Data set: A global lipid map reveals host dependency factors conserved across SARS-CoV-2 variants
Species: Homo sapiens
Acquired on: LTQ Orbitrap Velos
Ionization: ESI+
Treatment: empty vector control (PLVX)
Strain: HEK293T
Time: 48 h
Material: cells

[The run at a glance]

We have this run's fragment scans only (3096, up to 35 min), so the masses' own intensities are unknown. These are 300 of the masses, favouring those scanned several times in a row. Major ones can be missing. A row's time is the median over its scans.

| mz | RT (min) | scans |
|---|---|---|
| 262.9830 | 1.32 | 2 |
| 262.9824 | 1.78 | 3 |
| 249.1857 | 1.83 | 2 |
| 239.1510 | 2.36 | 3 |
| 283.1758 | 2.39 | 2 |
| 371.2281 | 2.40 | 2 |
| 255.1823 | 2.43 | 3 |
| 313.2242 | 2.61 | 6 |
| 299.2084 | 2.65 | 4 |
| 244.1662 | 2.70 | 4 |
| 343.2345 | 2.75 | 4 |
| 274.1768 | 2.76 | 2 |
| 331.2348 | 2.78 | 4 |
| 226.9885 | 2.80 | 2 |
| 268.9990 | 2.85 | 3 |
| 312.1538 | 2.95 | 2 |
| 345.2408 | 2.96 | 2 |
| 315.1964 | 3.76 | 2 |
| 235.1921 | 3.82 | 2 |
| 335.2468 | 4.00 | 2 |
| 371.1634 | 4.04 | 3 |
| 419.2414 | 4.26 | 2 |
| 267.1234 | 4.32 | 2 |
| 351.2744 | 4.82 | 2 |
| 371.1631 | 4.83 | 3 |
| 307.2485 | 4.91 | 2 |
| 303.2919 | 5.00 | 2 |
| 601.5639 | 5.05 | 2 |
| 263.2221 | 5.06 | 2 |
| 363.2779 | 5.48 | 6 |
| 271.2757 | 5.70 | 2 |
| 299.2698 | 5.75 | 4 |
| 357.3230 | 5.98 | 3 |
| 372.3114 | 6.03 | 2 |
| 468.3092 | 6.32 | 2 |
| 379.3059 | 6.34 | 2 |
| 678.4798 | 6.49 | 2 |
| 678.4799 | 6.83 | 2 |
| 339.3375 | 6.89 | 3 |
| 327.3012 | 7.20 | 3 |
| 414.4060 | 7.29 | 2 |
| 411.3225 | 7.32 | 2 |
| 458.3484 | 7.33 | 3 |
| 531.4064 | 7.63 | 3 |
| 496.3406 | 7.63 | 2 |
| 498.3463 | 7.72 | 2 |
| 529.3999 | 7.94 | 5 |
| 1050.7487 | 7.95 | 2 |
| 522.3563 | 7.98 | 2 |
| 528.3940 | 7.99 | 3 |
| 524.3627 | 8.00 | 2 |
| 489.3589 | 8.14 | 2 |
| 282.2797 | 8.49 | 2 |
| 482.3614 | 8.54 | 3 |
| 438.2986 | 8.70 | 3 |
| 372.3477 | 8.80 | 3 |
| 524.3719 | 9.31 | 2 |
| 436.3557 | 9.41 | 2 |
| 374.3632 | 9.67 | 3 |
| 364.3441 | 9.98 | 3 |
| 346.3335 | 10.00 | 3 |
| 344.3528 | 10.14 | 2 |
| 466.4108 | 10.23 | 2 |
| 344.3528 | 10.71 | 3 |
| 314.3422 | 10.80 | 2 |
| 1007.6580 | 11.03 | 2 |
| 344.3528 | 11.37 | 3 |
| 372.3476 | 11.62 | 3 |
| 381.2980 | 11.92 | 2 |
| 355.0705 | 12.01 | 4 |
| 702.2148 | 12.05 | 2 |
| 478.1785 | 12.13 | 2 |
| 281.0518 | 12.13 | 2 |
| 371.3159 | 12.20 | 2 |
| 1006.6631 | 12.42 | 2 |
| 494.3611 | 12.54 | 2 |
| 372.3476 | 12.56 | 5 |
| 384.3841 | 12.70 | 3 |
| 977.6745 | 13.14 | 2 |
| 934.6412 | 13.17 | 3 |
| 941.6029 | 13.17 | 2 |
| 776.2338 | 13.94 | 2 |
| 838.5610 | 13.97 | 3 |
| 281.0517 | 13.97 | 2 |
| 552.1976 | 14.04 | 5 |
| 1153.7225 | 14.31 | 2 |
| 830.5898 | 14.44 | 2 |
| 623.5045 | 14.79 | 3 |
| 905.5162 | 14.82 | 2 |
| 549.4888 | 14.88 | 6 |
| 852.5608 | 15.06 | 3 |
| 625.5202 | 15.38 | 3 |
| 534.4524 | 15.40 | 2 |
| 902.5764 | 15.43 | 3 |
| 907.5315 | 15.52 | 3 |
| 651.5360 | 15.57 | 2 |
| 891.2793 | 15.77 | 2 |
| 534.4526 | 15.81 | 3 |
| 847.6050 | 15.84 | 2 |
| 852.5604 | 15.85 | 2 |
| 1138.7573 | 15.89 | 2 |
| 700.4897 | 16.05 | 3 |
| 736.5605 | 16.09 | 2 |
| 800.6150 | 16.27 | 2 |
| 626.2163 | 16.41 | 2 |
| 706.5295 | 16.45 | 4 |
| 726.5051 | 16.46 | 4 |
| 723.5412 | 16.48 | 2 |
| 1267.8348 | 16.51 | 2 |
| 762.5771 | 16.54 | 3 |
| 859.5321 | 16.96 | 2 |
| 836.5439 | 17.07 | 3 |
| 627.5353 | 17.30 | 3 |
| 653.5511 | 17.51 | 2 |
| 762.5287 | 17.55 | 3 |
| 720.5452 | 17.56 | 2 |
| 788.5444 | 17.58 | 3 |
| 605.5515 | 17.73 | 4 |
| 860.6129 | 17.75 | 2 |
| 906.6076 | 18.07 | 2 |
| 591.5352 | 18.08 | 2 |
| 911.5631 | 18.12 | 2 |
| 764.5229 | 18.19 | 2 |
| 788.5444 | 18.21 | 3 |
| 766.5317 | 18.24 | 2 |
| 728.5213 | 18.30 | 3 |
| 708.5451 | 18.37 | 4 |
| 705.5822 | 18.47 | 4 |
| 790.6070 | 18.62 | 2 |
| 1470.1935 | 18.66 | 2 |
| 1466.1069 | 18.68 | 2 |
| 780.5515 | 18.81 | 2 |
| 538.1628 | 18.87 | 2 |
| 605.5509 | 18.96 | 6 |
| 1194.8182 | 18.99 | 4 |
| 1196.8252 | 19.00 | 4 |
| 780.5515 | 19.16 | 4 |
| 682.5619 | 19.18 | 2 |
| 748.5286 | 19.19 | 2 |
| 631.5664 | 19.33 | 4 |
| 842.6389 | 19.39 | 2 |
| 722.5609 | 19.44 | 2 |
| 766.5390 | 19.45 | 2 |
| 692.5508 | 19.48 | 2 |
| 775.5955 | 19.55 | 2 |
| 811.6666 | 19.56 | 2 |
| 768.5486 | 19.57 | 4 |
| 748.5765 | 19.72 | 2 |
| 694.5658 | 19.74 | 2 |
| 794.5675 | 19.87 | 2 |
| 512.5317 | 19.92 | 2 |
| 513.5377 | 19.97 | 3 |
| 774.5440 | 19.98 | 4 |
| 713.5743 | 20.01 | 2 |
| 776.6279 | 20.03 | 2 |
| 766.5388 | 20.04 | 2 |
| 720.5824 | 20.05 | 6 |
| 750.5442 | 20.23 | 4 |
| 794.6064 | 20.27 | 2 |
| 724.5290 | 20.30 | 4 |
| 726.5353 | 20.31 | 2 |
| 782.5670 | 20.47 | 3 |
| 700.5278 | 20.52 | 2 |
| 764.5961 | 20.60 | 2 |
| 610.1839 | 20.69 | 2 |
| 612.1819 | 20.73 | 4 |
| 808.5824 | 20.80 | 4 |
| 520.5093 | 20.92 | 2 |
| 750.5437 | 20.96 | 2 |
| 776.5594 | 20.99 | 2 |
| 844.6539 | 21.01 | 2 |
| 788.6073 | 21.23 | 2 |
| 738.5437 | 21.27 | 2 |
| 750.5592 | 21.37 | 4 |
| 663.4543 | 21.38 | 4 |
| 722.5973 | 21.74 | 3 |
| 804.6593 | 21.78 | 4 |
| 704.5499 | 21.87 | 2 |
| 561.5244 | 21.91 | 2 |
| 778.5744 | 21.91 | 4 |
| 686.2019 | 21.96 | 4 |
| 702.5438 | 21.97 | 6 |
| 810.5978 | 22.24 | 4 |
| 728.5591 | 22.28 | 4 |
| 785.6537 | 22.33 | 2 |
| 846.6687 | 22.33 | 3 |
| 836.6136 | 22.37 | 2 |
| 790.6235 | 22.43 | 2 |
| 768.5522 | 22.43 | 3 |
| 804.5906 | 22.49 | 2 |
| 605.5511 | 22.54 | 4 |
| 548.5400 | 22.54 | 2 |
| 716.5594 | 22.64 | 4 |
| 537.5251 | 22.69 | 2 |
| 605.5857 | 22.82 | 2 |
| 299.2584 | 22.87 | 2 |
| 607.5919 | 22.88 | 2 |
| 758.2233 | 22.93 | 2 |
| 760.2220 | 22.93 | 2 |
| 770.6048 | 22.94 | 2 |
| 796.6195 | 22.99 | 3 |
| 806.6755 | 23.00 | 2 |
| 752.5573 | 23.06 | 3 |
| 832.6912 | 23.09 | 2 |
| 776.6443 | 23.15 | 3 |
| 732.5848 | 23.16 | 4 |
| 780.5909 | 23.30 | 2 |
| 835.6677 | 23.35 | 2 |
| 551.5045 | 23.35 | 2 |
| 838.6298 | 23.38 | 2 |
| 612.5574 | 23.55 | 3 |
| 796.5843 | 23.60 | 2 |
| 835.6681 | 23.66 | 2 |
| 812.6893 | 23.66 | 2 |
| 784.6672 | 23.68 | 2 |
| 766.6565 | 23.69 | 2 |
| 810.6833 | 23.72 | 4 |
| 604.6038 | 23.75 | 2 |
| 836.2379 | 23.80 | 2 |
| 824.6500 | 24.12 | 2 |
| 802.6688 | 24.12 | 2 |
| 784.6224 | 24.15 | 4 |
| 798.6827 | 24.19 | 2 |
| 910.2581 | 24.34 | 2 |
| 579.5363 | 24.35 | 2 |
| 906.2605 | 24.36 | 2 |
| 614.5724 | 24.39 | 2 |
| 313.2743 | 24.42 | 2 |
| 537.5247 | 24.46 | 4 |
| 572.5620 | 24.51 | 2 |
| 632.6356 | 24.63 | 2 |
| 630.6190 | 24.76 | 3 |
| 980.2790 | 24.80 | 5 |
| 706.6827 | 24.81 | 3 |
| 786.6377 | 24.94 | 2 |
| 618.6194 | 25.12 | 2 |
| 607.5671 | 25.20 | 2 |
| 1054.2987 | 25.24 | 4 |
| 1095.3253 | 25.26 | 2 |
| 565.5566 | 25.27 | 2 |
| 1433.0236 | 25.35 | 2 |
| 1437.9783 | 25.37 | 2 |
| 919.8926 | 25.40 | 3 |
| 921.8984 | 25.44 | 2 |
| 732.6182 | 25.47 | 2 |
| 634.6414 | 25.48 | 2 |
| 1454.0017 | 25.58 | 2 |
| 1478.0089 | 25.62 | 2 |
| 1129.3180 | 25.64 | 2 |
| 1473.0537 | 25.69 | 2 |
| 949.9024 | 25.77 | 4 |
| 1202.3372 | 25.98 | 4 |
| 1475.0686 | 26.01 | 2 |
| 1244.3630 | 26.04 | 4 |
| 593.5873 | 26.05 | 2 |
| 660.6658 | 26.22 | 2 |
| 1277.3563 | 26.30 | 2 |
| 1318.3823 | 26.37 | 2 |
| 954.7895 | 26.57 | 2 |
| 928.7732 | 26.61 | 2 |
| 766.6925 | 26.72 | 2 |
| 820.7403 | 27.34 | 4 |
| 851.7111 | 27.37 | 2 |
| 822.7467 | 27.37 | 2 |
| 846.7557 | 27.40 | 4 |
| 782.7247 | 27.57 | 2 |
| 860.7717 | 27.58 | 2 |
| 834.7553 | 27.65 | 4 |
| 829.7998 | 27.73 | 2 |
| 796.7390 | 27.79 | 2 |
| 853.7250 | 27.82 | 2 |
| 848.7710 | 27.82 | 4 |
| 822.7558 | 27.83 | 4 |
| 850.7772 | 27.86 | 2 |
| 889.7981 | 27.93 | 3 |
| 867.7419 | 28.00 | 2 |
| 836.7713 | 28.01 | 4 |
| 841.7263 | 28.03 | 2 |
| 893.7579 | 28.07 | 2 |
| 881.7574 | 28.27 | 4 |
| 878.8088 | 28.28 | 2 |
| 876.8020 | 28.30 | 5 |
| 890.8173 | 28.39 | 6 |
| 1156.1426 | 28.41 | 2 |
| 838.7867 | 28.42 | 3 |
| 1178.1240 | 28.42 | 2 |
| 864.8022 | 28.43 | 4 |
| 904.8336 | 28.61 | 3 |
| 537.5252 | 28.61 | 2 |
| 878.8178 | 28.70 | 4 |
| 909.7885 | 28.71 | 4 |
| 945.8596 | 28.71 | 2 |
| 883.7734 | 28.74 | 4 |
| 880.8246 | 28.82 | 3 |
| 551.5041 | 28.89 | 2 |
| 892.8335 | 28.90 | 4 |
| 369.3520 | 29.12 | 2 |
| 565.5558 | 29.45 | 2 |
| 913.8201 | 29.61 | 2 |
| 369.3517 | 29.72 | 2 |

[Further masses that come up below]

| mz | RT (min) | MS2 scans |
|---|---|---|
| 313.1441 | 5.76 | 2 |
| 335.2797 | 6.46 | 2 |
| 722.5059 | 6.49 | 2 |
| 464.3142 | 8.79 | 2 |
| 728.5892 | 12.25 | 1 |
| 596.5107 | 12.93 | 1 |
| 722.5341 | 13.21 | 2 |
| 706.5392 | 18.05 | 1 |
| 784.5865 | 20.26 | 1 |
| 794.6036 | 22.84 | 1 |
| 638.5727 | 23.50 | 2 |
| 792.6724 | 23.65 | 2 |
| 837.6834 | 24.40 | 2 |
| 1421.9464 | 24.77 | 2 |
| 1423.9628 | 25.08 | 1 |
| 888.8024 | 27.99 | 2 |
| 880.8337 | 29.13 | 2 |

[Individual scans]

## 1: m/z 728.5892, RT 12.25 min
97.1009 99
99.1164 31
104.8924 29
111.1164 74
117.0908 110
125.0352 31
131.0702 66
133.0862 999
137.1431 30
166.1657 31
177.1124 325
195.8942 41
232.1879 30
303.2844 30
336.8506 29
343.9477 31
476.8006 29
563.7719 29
[M+NH4]+ of C38H78O11; a weak lead is CCCCCCCCCCCCCCCCCCOCCOCCOCCOCCOCCOCCOCCOCCOCCOCCO or something close to it. Likely class: Organooxygen compounds.
Peak formulas, by exact mass: 97.1009: C7H13+ | 111.1164: C8H15+ | 117.0908: C6H13O2+ | 131.0702: C6H11O3+

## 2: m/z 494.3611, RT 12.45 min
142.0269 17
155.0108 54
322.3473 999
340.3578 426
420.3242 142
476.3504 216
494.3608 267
Lipid LPE O-20:1 (C25H52NO6P, [M+H]+); chains and positions are not fixed.
Peak formulas, by exact mass: 155.0108: C3H8O5P+ | 322.3473: C22H44N+ | 340.3578: C22H46NO+ | 420.3242: C22H47NO4P+ loss of C3H6O2 | 476.3504: C25H51NO5P+ loss of H2O | 494.3608: C25H53NO6P+ (precursor)

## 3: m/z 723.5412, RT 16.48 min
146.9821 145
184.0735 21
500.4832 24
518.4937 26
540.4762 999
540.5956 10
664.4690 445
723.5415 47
Lipid SM 34:2;O2 (C39H77N2O6P, [M+Na]+); chains and positions are not fixed.
Peak formulas, by exact mass: 146.9821: C2H5NaO4P+ | 540.4762: C34H63NNaO2+ | 664.4690: C36H68NNaO6P+ loss of C3H9N | 723.5415: C39H77N2NaO6P+ (precursor)

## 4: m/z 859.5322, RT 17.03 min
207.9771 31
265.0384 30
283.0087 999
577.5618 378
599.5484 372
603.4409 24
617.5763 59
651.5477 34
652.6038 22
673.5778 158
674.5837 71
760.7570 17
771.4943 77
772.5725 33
Probably PI 34:1, C43H81O13P, as [M+Na]+. This scan alone may not settle the call.
Peak formulas, by exact mass: 283.0087: C11H7O9+ | 673.5778: C41H78NaO5+

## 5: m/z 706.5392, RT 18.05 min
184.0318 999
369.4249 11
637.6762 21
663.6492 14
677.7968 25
Tentatively the lipid PC 30:0 (C38H76NO8P, [M+H]+).

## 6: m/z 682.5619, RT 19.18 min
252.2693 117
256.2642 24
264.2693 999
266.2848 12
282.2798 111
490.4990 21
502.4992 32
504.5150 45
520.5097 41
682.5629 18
Probably HexCer 34:1;O2, C40H77NO8, as [M+H-H2O]+.
Peak formulas, by exact mass: 252.2693: C17H34N+ | 264.2693: C18H34N+ | 282.2798: C18H36NO+ | 504.5150: C34H66NO+ | 520.5097: C34H66NO2+ | 682.5629: C40H76NO7+ (precursor)

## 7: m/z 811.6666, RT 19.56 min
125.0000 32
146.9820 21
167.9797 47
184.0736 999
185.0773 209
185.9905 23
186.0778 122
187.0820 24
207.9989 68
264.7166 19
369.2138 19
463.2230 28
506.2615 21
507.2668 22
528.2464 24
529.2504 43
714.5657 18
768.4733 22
Tentatively the lipid SM 42:3;O2 (C47H91N2O6P, [M+H]+).
Peak formulas, by exact mass: 184.0736: C5H15NO4P+

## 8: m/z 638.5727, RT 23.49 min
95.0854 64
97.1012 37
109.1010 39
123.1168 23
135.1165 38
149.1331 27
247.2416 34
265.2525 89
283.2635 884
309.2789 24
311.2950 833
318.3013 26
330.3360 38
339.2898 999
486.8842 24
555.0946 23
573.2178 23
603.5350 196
[M+NH4]+ of DG 18:1_18:1, C39H72O5 (rule-based lipid annotation). Chain lengths come from the fragments; sn-positions and double-bond positions are open.
Peak formulas, by exact mass: 95.0854: C7H11+ | 265.2525: C18H33O+ | 283.2635: C18H35O2+ | 311.2950: C20H39O2+ | 339.2898: C21H39O3+ | 603.5350: C39H71O4+ loss of H2O + NH3

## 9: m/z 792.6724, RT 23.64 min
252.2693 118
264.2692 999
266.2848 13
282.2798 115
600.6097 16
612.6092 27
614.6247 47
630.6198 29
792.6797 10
Probably HexCer 42:2;O2, C48H91NO8, as [M+H-H2O]+.
Peak formulas, by exact mass: 252.2693: C17H34N+ | 264.2692: C18H34N+ | 282.2798: C18H36NO+ | 614.6247: C42H80NO+ | 792.6797: C48H90NO7+ (precursor)

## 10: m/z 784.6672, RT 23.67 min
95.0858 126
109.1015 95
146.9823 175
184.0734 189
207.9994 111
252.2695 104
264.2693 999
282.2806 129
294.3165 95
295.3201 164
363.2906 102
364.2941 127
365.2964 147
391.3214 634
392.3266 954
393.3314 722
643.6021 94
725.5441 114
Fragments are those of a hexosylceramide. Mass fits HexCer 18:1;O2/22:0, C46H89NO8, as [M+H]+.
Peak formulas, by exact mass: 95.0858: C7H11+ | 109.1015: C8H13+ | 252.2695: C17H34N+ | 264.2693: C18H34N+ | 282.2806: C18H36NO+ | 294.3165: C20H40N+ | 363.2906: C23H39O3+ | 391.3214: C25H43O3+ | 643.6021: C43H79O3+

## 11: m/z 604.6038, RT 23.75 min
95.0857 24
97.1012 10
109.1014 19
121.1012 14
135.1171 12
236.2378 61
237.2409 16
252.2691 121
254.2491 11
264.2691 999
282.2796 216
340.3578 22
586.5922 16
Lipid: Cer 18:1;O2/22:0 (C40H79NO3, [M+H-H2O]+).
Peak formulas, by exact mass: 236.2378: C16H30N+ | 252.2691: C17H34N+ | 264.2691: C18H34N+ | 282.2796: C18H36NO+

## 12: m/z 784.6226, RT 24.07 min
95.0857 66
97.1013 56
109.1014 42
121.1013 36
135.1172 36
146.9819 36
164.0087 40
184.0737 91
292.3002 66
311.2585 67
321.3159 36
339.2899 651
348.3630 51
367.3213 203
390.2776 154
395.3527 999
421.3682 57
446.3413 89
Lipid PE O-40:3 (C45H86NO7P, [M+H]+); chains and positions are not fixed.
Peak formulas, by exact mass: 95.0857: C7H11+ | 97.1013: C7H13+ | 109.1014: C8H13+ | 184.0737: C5H15NO4P+ | 292.3002: C20H38N+ | 311.2585: C19H35O3+ | 339.2899: C21H39O3+ | 348.3630: C24H46N+ | 367.3213: C23H43O3+ | 390.2776: C20H41NO4P+ | 395.3527: C25H47O3+ | 421.3682: C27H49O3+ | 446.3413: C24H49NO4P+

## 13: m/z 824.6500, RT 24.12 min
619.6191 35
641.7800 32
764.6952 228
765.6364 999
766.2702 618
Probably PC O-38:1, C46H92NO7P, as [M+Na]+. This ion alone may not settle the call.

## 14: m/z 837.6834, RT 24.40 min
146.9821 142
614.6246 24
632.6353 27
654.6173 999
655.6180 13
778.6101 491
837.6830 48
Probably SM 42:1;O2, C47H95N2O6P, as [M+Na]+.
Peak formulas, by exact mass: 146.9821: C2H5NaO4P+ | 778.6101: C44H86NNaO6P+ loss of C3H9N | 837.6830: C47H95N2NaO6P+ (precursor)

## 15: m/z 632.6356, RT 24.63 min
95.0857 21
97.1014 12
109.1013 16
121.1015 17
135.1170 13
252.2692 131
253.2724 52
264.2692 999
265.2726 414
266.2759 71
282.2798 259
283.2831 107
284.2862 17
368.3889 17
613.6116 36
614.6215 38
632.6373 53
The fragments point to ceramide: Cer 18:1;O2/24:0, C42H83NO3, [M+H-H2O]+. Double-bond positions are not determined.
Peak formulas, by exact mass: 252.2692: C17H34N+ | 264.2692: C18H34N+ | 282.2798: C18H36NO+ | 632.6373: C42H82NO2+ (precursor)

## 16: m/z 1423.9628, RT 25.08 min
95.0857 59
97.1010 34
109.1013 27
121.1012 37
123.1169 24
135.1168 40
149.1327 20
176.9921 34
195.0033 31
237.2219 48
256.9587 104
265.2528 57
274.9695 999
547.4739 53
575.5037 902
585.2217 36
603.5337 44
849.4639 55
Tentatively the lipid CL 68:4 (C77H142O17P2, [M+Na]+).
Peak formulas, by exact mass: 95.0857: C7H11+ | 135.1168: C10H15+ | 237.2219: C16H29O+ | 256.9587: C3H8NaO8P2+ | 265.2528: C18H33O+ | 274.9695: C3H10NaO9P2+

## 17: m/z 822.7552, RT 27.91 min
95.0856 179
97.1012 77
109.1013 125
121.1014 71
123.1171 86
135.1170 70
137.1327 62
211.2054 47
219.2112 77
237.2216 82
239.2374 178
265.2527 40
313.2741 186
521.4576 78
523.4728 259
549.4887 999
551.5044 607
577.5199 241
Lipid: TG 48:1 (C51H96O6, [M+NH4]+). Sum composition; the individual chains are not resolved.
Peak formulas, by exact mass: 95.0856: C7H11+ | 97.1012: C7H13+ | 109.1013: C8H13+ | 121.1014: C9H13+ | 123.1171: C9H15+ | 135.1170: C10H15+ | 137.1327: C10H17+ | 211.2054: C14H27O+ | 219.2112: C16H27+ | 237.2216: C16H29O+ | 239.2374: C16H31O+ | 265.2527: C18H33O+ | 313.2741: C19H37O3+ | 521.4576: C33H61O4+ | 523.4728: C33H63O4+ | 549.4887: C35H65O4+ | 551.5044: C35H67O4+ | 577.5199: C37H69O4+

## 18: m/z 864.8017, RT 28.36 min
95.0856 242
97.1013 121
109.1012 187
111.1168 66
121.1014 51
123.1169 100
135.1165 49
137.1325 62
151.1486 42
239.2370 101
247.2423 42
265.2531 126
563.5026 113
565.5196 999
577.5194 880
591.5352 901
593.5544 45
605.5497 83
triacylglycerol; TG 51:1; C54H102O6; [M+NH4]+.
Peak formulas, by exact mass: 95.0856: C7H11+ | 97.1013: C7H13+ | 109.1012: C8H13+ | 111.1168: C8H15+ | 121.1014: C9H13+ | 123.1169: C9H15+ | 135.1165: C10H15+ | 137.1325: C10H17+ | 151.1486: C11H19+ | 239.2370: C16H31O+ | 247.2423: C18H31+ | 265.2531: C18H33O+ | 563.5026: C36H67O4+ | 565.5196: C36H69O4+ | 577.5194: C37H69O4+ | 591.5352: C38H71O4+ | 605.5497: C39H73O4+

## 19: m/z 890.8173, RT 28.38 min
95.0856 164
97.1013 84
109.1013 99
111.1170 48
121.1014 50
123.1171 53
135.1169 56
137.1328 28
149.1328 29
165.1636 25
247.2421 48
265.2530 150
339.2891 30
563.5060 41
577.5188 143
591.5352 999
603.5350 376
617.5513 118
triacylglycerol; TG 53:2; C56H104O6; [M+NH4]+.
Peak formulas, by exact mass: 95.0856: C7H11+ | 97.1013: C7H13+ | 109.1013: C8H13+ | 111.1170: C8H15+ | 121.1014: C9H13+ | 123.1171: C9H15+ | 135.1169: C10H15+ | 247.2421: C18H31+ | 265.2530: C18H33O+ | 563.5060: C36H67O4+ | 577.5188: C37H69O4+ | 591.5352: C38H71O4+ | 603.5350: C39H71O4+ | 617.5513: C40H73O4+

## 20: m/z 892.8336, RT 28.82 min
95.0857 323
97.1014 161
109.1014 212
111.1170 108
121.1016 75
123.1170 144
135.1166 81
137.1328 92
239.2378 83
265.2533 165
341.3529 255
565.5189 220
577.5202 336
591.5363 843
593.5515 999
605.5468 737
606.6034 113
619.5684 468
[M+NH4]+ of TG 53:1, C56H106O6 (rule-based lipid annotation).
Peak formulas, by exact mass: 95.0857: C7H11+ | 97.1014: C7H13+ | 109.1014: C8H13+ | 111.1170: C8H15+ | 121.1016: C9H13+ | 123.1170: C9H15+ | 135.1166: C10H15+ | 137.1328: C10H17+ | 239.2378: C16H31O+ | 265.2533: C18H33O+ | 565.5189: C36H69O4+ | 577.5202: C37H69O4+ | 591.5363: C38H71O4+ | 593.5515: C38H73O4+ | 619.5684: C40H75O4+

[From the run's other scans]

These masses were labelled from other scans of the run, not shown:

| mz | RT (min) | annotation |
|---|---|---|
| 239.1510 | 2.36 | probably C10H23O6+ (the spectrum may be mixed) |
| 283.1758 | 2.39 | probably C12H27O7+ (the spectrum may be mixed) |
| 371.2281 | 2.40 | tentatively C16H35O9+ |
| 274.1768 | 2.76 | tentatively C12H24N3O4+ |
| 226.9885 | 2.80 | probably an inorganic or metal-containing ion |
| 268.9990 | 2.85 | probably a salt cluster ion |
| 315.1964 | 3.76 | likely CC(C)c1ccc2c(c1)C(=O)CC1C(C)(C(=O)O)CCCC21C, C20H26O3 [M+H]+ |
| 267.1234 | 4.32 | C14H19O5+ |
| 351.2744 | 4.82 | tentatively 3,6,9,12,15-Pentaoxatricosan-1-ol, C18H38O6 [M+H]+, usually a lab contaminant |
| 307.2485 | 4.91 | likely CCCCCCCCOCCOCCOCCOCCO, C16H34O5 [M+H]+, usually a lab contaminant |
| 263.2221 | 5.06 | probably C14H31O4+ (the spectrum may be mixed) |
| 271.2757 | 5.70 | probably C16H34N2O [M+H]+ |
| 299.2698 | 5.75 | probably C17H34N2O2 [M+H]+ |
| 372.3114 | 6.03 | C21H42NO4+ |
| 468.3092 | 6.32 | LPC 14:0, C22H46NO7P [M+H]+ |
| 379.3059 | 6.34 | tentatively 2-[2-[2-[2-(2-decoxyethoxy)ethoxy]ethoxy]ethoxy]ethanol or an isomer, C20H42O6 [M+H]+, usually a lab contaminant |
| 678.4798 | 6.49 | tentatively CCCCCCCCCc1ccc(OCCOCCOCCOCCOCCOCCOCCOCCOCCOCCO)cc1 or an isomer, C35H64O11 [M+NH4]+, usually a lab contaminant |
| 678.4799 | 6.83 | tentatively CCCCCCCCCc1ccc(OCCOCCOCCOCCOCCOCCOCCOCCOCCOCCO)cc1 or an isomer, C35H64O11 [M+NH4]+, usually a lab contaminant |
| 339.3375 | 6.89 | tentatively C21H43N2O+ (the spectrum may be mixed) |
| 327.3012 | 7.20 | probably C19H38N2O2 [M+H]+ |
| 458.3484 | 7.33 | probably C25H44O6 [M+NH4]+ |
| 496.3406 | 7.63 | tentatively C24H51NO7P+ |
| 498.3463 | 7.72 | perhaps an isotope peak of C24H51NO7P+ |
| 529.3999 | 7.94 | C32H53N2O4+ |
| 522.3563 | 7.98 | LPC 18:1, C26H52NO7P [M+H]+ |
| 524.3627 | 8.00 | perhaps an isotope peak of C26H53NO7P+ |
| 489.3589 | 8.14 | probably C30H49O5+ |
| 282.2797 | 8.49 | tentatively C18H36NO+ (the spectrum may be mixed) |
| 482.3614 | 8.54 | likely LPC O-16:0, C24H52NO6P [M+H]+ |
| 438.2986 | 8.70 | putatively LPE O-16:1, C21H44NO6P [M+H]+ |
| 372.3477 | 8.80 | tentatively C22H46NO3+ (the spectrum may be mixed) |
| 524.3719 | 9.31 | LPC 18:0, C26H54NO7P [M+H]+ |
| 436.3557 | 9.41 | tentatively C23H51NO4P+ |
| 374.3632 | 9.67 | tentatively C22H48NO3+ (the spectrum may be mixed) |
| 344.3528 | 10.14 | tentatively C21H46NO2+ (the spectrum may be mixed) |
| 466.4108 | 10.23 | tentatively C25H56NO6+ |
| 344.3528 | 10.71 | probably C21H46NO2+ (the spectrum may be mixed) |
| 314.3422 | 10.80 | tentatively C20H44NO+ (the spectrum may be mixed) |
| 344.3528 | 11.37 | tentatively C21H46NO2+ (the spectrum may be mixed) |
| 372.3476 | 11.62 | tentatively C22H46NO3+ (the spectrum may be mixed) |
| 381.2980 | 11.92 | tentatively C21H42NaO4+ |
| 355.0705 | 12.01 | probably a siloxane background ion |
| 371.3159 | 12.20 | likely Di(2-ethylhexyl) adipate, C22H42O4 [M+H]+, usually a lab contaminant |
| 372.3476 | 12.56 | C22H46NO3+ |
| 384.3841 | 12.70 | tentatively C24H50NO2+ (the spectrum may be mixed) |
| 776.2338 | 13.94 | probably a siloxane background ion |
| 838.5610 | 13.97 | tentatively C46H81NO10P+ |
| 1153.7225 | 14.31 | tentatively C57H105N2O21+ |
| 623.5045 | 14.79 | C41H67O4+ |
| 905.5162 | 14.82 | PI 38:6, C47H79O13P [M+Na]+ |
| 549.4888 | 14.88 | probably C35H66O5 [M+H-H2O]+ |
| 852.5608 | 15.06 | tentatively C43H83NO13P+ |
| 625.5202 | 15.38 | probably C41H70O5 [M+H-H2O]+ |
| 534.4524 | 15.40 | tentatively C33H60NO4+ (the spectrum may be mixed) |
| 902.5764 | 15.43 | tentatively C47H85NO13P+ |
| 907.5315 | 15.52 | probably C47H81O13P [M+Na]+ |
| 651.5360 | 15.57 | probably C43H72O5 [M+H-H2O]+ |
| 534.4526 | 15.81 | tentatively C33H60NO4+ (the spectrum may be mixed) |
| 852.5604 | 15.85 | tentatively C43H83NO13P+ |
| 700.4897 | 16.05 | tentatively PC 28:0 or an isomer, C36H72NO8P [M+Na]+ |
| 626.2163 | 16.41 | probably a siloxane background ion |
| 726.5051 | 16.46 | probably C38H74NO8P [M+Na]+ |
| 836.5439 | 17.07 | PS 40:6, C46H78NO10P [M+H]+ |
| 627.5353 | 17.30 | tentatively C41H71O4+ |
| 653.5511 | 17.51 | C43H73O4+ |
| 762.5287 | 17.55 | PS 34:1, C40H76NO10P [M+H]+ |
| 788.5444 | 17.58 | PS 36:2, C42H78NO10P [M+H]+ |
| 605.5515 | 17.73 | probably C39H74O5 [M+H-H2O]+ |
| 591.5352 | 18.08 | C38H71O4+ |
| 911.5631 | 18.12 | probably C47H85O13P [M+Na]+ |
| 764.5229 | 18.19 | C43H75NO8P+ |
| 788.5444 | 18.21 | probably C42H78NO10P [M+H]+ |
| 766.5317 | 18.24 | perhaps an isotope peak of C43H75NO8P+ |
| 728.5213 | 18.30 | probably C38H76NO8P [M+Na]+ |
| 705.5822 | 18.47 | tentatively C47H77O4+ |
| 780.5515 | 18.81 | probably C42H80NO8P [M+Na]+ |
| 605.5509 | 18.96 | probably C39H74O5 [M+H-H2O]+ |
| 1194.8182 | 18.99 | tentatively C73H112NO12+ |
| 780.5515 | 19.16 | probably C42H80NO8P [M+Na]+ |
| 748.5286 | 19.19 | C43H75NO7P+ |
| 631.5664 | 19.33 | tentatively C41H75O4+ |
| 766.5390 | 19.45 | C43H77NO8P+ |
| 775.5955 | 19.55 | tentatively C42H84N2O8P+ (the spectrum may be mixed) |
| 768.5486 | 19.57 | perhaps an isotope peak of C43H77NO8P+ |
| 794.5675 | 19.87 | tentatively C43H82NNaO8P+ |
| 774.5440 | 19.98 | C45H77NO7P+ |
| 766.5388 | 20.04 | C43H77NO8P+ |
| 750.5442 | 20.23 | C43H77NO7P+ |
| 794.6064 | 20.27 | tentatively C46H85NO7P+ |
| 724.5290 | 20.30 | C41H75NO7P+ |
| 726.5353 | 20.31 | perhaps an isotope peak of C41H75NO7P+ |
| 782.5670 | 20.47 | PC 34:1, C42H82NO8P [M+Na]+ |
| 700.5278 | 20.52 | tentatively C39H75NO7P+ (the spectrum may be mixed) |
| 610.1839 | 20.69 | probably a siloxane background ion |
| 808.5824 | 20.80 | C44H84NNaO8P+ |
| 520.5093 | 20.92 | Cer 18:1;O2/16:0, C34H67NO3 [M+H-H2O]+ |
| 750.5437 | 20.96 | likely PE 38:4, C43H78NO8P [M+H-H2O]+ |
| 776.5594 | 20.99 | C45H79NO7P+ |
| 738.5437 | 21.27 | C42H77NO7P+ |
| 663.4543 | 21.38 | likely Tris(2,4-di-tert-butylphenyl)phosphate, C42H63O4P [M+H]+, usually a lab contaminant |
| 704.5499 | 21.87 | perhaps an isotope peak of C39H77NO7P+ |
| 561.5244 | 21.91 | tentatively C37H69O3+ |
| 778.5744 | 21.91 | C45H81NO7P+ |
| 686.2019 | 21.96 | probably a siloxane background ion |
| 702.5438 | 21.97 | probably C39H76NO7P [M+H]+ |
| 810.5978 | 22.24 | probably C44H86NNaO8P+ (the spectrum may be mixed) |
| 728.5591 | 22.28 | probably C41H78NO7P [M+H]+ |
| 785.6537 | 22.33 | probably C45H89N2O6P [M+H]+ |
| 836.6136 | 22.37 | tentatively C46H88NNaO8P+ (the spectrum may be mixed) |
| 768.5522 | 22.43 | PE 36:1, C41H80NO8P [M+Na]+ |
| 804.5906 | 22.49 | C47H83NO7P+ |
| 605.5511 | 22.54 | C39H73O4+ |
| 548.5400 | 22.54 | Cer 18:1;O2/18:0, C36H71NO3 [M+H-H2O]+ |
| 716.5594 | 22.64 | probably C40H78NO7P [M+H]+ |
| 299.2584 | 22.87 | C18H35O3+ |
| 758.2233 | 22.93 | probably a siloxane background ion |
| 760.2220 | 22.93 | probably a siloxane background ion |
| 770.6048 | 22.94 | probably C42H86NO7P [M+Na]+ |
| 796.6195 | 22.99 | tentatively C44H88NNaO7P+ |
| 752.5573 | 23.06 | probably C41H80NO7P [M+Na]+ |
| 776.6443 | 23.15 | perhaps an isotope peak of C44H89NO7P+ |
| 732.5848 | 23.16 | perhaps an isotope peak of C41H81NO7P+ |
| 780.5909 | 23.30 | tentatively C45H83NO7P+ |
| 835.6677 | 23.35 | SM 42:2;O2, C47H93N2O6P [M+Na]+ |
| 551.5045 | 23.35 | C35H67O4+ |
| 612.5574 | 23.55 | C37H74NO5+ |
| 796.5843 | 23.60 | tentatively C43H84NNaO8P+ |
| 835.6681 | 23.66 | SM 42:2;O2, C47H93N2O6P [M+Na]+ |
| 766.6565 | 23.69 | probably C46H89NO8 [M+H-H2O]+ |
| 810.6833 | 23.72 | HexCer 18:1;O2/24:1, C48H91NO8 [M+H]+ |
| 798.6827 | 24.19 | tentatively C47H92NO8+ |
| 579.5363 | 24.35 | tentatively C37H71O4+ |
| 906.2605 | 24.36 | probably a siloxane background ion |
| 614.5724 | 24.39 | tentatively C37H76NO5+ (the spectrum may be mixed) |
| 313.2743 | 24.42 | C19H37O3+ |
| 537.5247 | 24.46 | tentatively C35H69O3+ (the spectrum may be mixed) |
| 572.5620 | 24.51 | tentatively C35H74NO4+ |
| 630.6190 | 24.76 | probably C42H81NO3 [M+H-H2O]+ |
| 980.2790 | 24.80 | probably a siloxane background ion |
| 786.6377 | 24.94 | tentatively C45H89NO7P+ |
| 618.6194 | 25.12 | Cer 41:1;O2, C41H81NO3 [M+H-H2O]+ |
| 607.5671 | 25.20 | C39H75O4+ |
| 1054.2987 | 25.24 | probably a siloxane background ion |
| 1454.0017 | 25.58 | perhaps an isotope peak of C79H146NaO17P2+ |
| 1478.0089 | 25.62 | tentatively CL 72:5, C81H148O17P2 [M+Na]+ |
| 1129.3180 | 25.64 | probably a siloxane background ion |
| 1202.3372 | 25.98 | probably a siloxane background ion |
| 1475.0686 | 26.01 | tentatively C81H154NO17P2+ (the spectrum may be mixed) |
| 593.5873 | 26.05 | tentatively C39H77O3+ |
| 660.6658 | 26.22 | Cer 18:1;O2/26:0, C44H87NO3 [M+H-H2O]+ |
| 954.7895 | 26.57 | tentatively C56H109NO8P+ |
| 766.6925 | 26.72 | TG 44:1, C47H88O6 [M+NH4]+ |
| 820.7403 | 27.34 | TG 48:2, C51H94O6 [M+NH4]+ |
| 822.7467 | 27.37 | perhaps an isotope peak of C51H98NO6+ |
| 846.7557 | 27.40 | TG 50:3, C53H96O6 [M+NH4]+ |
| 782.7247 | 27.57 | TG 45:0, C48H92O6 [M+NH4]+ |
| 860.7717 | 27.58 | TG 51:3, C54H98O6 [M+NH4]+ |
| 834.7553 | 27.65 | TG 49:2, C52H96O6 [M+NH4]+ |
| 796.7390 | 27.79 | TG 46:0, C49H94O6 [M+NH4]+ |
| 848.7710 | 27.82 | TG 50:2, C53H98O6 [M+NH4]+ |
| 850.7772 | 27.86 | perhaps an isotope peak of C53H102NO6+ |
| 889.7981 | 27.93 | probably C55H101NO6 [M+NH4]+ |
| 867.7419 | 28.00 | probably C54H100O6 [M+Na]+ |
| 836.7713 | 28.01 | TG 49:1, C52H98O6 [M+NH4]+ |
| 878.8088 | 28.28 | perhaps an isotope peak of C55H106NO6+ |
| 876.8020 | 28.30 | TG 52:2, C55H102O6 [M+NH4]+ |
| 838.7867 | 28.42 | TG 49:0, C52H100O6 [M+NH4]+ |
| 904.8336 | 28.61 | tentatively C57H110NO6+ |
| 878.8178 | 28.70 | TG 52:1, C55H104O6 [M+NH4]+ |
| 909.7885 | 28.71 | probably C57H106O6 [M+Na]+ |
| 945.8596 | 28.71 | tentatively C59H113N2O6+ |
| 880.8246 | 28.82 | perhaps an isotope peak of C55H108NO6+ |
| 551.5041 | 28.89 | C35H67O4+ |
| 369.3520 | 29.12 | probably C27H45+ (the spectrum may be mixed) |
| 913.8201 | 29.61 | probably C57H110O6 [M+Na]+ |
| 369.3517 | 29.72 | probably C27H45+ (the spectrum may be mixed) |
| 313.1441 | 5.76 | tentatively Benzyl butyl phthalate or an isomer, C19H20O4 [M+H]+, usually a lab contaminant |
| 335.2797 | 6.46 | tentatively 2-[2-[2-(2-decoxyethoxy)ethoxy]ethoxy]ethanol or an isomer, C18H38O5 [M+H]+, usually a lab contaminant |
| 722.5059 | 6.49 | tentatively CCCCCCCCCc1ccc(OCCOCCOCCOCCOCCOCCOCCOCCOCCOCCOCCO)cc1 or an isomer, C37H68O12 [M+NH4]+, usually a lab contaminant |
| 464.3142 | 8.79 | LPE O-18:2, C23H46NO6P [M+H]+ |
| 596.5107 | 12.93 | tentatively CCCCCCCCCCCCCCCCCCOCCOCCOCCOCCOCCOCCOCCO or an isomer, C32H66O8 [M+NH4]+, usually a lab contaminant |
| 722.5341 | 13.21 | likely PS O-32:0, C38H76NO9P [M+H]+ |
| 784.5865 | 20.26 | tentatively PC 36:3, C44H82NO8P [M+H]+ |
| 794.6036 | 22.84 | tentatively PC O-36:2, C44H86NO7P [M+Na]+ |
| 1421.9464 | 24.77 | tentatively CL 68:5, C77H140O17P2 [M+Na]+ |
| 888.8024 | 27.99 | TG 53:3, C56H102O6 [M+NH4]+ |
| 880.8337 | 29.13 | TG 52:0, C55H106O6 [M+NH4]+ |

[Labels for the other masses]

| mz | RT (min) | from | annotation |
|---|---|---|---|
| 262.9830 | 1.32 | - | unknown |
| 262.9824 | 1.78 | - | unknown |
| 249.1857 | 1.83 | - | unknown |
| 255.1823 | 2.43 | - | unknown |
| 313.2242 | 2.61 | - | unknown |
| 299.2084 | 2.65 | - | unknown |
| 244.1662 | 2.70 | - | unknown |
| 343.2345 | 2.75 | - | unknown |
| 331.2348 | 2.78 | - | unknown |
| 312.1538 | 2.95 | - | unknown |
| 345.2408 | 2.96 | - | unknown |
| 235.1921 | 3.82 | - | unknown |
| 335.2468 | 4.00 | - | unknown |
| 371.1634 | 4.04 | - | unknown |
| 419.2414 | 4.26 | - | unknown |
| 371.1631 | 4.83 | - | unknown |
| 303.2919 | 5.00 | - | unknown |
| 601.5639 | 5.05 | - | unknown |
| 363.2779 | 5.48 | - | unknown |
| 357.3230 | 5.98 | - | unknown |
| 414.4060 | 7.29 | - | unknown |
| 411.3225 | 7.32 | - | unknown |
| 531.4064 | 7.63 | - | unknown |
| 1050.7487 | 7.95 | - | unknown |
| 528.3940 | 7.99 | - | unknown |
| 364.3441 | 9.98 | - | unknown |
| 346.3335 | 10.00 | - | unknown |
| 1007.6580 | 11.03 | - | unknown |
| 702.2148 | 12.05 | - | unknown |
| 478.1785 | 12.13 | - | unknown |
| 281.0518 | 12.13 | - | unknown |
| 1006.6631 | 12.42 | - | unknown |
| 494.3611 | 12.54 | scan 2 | LPE O-20:1, C25H52NO6P [M+H]+ |
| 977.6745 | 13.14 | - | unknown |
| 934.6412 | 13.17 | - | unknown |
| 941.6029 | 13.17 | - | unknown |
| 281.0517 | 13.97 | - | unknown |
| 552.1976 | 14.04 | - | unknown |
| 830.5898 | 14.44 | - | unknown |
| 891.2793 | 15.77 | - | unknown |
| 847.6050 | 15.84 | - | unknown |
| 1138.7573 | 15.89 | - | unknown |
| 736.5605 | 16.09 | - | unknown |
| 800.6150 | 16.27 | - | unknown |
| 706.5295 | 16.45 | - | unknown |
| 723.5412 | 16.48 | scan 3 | SM 34:2;O2, C39H77N2O6P [M+Na]+ |
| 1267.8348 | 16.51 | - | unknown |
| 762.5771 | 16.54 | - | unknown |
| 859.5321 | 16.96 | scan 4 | likely PI 34:1, C43H81O13P [M+Na]+ |
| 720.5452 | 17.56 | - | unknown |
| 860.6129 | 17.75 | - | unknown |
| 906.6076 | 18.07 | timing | probably [M+NH4]+ of the molecule that gives 911.5631 (C47H85O13P) |
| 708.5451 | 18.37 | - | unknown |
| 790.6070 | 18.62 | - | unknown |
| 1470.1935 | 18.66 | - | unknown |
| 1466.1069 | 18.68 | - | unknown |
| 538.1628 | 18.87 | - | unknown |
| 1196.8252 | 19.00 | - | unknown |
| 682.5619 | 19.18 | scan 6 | likely HexCer 34:1;O2, C40H77NO8 [M+H-H2O]+ |
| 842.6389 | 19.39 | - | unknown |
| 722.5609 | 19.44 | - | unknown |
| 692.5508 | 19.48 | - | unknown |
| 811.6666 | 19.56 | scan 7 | tentatively SM 42:3;O2, C47H91N2O6P [M+H]+ |
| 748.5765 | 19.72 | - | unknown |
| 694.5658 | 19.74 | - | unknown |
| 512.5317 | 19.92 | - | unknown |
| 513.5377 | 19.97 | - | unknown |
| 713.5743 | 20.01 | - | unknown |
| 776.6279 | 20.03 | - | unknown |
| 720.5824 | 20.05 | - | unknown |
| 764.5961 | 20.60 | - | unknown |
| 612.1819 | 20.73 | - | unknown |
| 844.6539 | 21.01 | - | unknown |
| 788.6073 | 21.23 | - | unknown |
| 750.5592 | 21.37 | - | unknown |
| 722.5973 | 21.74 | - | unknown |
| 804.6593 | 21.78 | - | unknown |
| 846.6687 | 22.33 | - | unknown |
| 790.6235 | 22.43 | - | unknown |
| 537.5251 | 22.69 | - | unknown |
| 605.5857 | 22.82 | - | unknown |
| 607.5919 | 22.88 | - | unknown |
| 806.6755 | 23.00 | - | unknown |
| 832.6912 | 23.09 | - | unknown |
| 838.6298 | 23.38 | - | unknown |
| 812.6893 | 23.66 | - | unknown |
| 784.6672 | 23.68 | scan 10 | HexCer 18:1;O2/22:0, C46H89NO8 [M+H]+ |
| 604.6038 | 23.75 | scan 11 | Cer 18:1;O2/22:0, C40H79NO3 [M+H-H2O]+ |
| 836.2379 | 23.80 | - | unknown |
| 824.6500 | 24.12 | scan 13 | likely PC O-38:1, C46H92NO7P [M+Na]+ |
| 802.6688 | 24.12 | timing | probably [M+H]+ of the molecule that gives 824.6500 (likely PC O-38:1) |
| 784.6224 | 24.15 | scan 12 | PE O-40:3, C45H86NO7P [M+H]+ |
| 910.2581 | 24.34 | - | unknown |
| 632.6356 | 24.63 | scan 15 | Cer 18:1;O2/24:0, C42H83NO3 [M+H-H2O]+ |
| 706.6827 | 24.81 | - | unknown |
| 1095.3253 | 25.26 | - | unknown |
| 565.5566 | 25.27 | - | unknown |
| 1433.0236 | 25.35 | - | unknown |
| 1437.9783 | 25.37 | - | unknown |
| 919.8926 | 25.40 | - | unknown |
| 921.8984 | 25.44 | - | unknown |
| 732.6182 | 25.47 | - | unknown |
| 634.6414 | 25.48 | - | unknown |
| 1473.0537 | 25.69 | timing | probably [M+NH4]+ of the molecule that gives 1478.0089 (tentatively CL 72:5) |
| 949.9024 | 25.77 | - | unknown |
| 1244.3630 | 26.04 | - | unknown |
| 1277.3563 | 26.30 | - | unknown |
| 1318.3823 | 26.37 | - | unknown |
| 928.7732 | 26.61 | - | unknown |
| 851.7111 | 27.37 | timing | probably [M+Na]+ of the molecule that gives 846.7557 (TG 50:3) |
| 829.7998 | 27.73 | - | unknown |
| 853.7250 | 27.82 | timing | probably [M+Na]+ of the molecule that gives 848.7710 (TG 50:2) |
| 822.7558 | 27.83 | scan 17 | TG 48:1, C51H96O6 [M+NH4]+ |
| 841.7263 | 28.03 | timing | probably [M+Na]+ of the molecule that gives 836.7713 (TG 49:1) |
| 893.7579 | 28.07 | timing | probably [M+Na]+ of the molecule that gives 888.8024 (TG 53:3) |
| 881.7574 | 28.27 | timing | probably [M+Na]+ of the molecule that gives 876.8020 (TG 52:2) |
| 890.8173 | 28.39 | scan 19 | TG 53:2, C56H104O6 [M+NH4]+ |
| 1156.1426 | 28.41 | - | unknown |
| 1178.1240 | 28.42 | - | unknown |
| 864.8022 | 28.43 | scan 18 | TG 51:1, C54H102O6 [M+NH4]+ |
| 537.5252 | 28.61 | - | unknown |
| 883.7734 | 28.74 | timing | probably [M+Na]+ of the molecule that gives 878.8178 (TG 52:1) |
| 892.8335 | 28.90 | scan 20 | TG 53:1, C56H106O6 [M+NH4]+ |
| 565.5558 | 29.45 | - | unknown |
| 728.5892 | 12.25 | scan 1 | tentatively CCCCCCCCCCCCCCCCCCOCCOCCOCCOCCOCCOCCOCCOCCOCCOCCO or an isomer, C38H78O11 [M+NH4]+, usually a lab contaminant |
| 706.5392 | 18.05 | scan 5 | tentatively PC 30:0, C38H76NO8P [M+H]+ |
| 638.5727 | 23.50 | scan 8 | DG 18:1_18:1, C39H72O5 [M+NH4]+ |
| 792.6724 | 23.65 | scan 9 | likely HexCer 42:2;O2, C48H91NO8 [M+H-H2O]+ |
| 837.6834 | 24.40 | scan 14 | likely SM 42:1;O2, C47H95N2O6P [M+Na]+ |
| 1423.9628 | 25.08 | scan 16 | tentatively CL 68:4, C77H142O17P2 [M+Na]+ |

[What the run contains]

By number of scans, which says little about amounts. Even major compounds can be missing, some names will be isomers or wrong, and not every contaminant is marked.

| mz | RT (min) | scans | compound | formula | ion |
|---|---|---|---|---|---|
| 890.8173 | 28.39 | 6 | TG 53:2 | C56H104O6 | [M+NH4]+ |
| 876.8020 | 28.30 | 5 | TG 52:2 | C55H102O6 | [M+NH4]+ |
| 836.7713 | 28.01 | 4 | TG 49:1 | C52H98O6 | [M+NH4]+ |
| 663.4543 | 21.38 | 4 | likely Tris(2,4-di-tert-butylphenyl)phosphate, usually a lab contaminant | C42H63O4P | [M+H]+ |
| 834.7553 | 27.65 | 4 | TG 49:2 | C52H96O6 | [M+NH4]+ |
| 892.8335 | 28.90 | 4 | TG 53:1 | C56H106O6 | [M+NH4]+ |
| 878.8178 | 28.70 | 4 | TG 52:1 | C55H104O6 | [M+NH4]+ |
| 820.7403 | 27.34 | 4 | TG 48:2 | C51H94O6 | [M+NH4]+ |
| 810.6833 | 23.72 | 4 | HexCer 18:1;O2/24:1 | C48H91NO8 | [M+H]+ |
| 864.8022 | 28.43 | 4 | TG 51:1 | C54H102O6 | [M+NH4]+ |
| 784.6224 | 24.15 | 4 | PE O-40:3 | C45H86NO7P | [M+H]+ |
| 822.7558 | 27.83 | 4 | TG 48:1 | C51H96O6 | [M+NH4]+ |
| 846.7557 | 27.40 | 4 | TG 50:3 | C53H96O6 | [M+NH4]+ |
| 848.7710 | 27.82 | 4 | TG 50:2 | C53H98O6 | [M+NH4]+ |
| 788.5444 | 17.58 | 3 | PS 36:2 | C42H78NO10P | [M+H]+ |
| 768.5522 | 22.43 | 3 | PE 36:1 | C41H80NO8P | [M+Na]+ |
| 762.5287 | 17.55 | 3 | PS 34:1 | C40H76NO10P | [M+H]+ |
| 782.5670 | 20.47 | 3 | PC 34:1 | C42H82NO8P | [M+Na]+ |
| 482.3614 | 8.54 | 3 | likely LPC O-16:0 | C24H52NO6P | [M+H]+ |
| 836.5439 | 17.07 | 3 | PS 40:6 | C46H78NO10P | [M+H]+ |
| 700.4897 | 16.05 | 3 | tentatively PC 28:0 or an isomer | C36H72NO8P | [M+Na]+ |
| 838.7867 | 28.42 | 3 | TG 49:0 | C52H100O6 | [M+NH4]+ |
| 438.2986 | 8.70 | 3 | putatively LPE O-16:1 | C21H44NO6P | [M+H]+ |
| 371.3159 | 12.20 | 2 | likely Di(2-ethylhexyl) adipate, usually a lab contaminant | C22H42O4 | [M+H]+ |
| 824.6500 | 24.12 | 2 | likely PC O-38:1 | C46H92NO7P | [M+Na]+ |
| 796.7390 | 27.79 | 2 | TG 46:0 | C49H94O6 | [M+NH4]+ |
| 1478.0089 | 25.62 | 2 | tentatively CL 72:5 | C81H148O17P2 | [M+Na]+ |
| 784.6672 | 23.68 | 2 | HexCer 18:1;O2/22:0 | C46H89NO8 | [M+H]+ |
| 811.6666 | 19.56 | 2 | tentatively SM 42:3;O2 | C47H91N2O6P | [M+H]+ |
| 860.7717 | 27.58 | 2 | TG 51:3 | C54H98O6 | [M+NH4]+ |
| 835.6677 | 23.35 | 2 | SM 42:2;O2 | C47H93N2O6P | [M+Na]+ |
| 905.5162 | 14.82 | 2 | PI 38:6 | C47H79O13P | [M+Na]+ |
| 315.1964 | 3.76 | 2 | likely CC(C)c1ccc2c(c1)C(=O)CC1C(C)(C(=O)O)CCCC21C | C20H26O3 | [M+H]+ |
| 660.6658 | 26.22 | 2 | Cer 18:1;O2/26:0 | C44H87NO3 | [M+H-H2O]+ |
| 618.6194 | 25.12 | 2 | Cer 41:1;O2 | C41H81NO3 | [M+H-H2O]+ |
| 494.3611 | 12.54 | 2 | LPE O-20:1 | C25H52NO6P | [M+H]+ |
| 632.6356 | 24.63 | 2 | Cer 18:1;O2/24:0 | C42H83NO3 | [M+H-H2O]+ |
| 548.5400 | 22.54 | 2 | Cer 18:1;O2/18:0 | C36H71NO3 | [M+H-H2O]+ |
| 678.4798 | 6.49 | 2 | tentatively CCCCCCCCCc1ccc(OCCOCCOCCOCCOCCOCCOCCOCCOCCOCCO)cc1 or an isomer, usually a lab contaminant | C35H64O11 | [M+NH4]+ |
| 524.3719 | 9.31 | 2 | LPC 18:0 | C26H54NO7P | [M+H]+ |
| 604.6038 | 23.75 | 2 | Cer 18:1;O2/22:0 | C40H79NO3 | [M+H-H2O]+ |
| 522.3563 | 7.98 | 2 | LPC 18:1 | C26H52NO7P | [M+H]+ |
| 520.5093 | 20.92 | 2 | Cer 18:1;O2/16:0 | C34H67NO3 | [M+H-H2O]+ |
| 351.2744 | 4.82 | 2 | tentatively 3,6,9,12,15-Pentaoxatricosan-1-ol, usually a lab contaminant | C18H38O6 | [M+H]+ |
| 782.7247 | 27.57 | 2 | TG 45:0 | C48H92O6 | [M+NH4]+ |
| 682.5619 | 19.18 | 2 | likely HexCer 34:1;O2 | C40H77NO8 | [M+H-H2O]+ |
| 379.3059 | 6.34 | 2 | tentatively 2-[2-[2-[2-(2-decoxyethoxy)ethoxy]ethoxy]ethoxy]ethanol or an isomer, usually a lab contaminant | C20H42O6 | [M+H]+ |
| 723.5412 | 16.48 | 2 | SM 34:2;O2 | C39H77N2O6P | [M+Na]+ |
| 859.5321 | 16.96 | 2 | likely PI 34:1 | C43H81O13P | [M+Na]+ |
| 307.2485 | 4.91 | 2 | likely CCCCCCCCOCCOCCOCCOCCO, usually a lab contaminant | C16H34O5 | [M+H]+ |
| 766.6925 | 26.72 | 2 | TG 44:1 | C47H88O6 | [M+NH4]+ |
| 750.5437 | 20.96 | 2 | likely PE 38:4 | C43H78NO8P | [M+H-H2O]+ |
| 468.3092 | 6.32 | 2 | LPC 14:0 | C22H46NO7P | [M+H]+ |
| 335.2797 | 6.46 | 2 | tentatively 2-[2-[2-(2-decoxyethoxy)ethoxy]ethoxy]ethanol or an isomer, usually a lab contaminant | C18H38O5 | [M+H]+ |
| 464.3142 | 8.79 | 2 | LPE O-18:2 | C23H46NO6P | [M+H]+ |
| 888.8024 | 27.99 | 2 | TG 53:3 | C56H102O6 | [M+NH4]+ |
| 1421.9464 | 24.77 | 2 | tentatively CL 68:5 | C77H140O17P2 | [M+Na]+ |
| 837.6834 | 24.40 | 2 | likely SM 42:1;O2 | C47H95N2O6P | [M+Na]+ |
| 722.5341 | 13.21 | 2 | likely PS O-32:0 | C38H76NO9P | [M+H]+ |
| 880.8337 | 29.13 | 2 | TG 52:0 | C55H106O6 | [M+NH4]+ |
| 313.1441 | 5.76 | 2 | tentatively Benzyl butyl phthalate or an isomer, usually a lab contaminant | C19H20O4 | [M+H]+ |
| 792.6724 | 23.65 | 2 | likely HexCer 42:2;O2 | C48H91NO8 | [M+H-H2O]+ |
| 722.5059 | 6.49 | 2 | tentatively CCCCCCCCCc1ccc(OCCOCCOCCOCCOCCOCCOCCOCCOCCOCCOCCO)cc1 or an isomer, usually a lab contaminant | C37H68O12 | [M+NH4]+ |
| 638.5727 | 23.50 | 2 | DG 18:1_18:1 | C39H72O5 | [M+NH4]+ |
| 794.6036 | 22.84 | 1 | tentatively PC O-36:2 | C44H86NO7P | [M+Na]+ |
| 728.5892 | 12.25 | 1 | tentatively CCCCCCCCCCCCCCCCCCOCCOCCOCCOCCOCCOCCOCCOCCOCCOCCO or an isomer, usually a lab contaminant | C38H78O11 | [M+NH4]+ |
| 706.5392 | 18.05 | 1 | tentatively PC 30:0 | C38H76NO8P | [M+H]+ |
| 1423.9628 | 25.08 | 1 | tentatively CL 68:4 | C77H142O17P2 | [M+Na]+ |
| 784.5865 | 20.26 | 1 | tentatively PC 36:3 | C44H82NO8P | [M+H]+ |
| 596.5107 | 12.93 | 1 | tentatively CCCCCCCCCCCCCCCCCCOCCOCCOCCOCCOCCOCCOCCO or an isomer, usually a lab contaminant | C32H66O8 | [M+NH4]+ |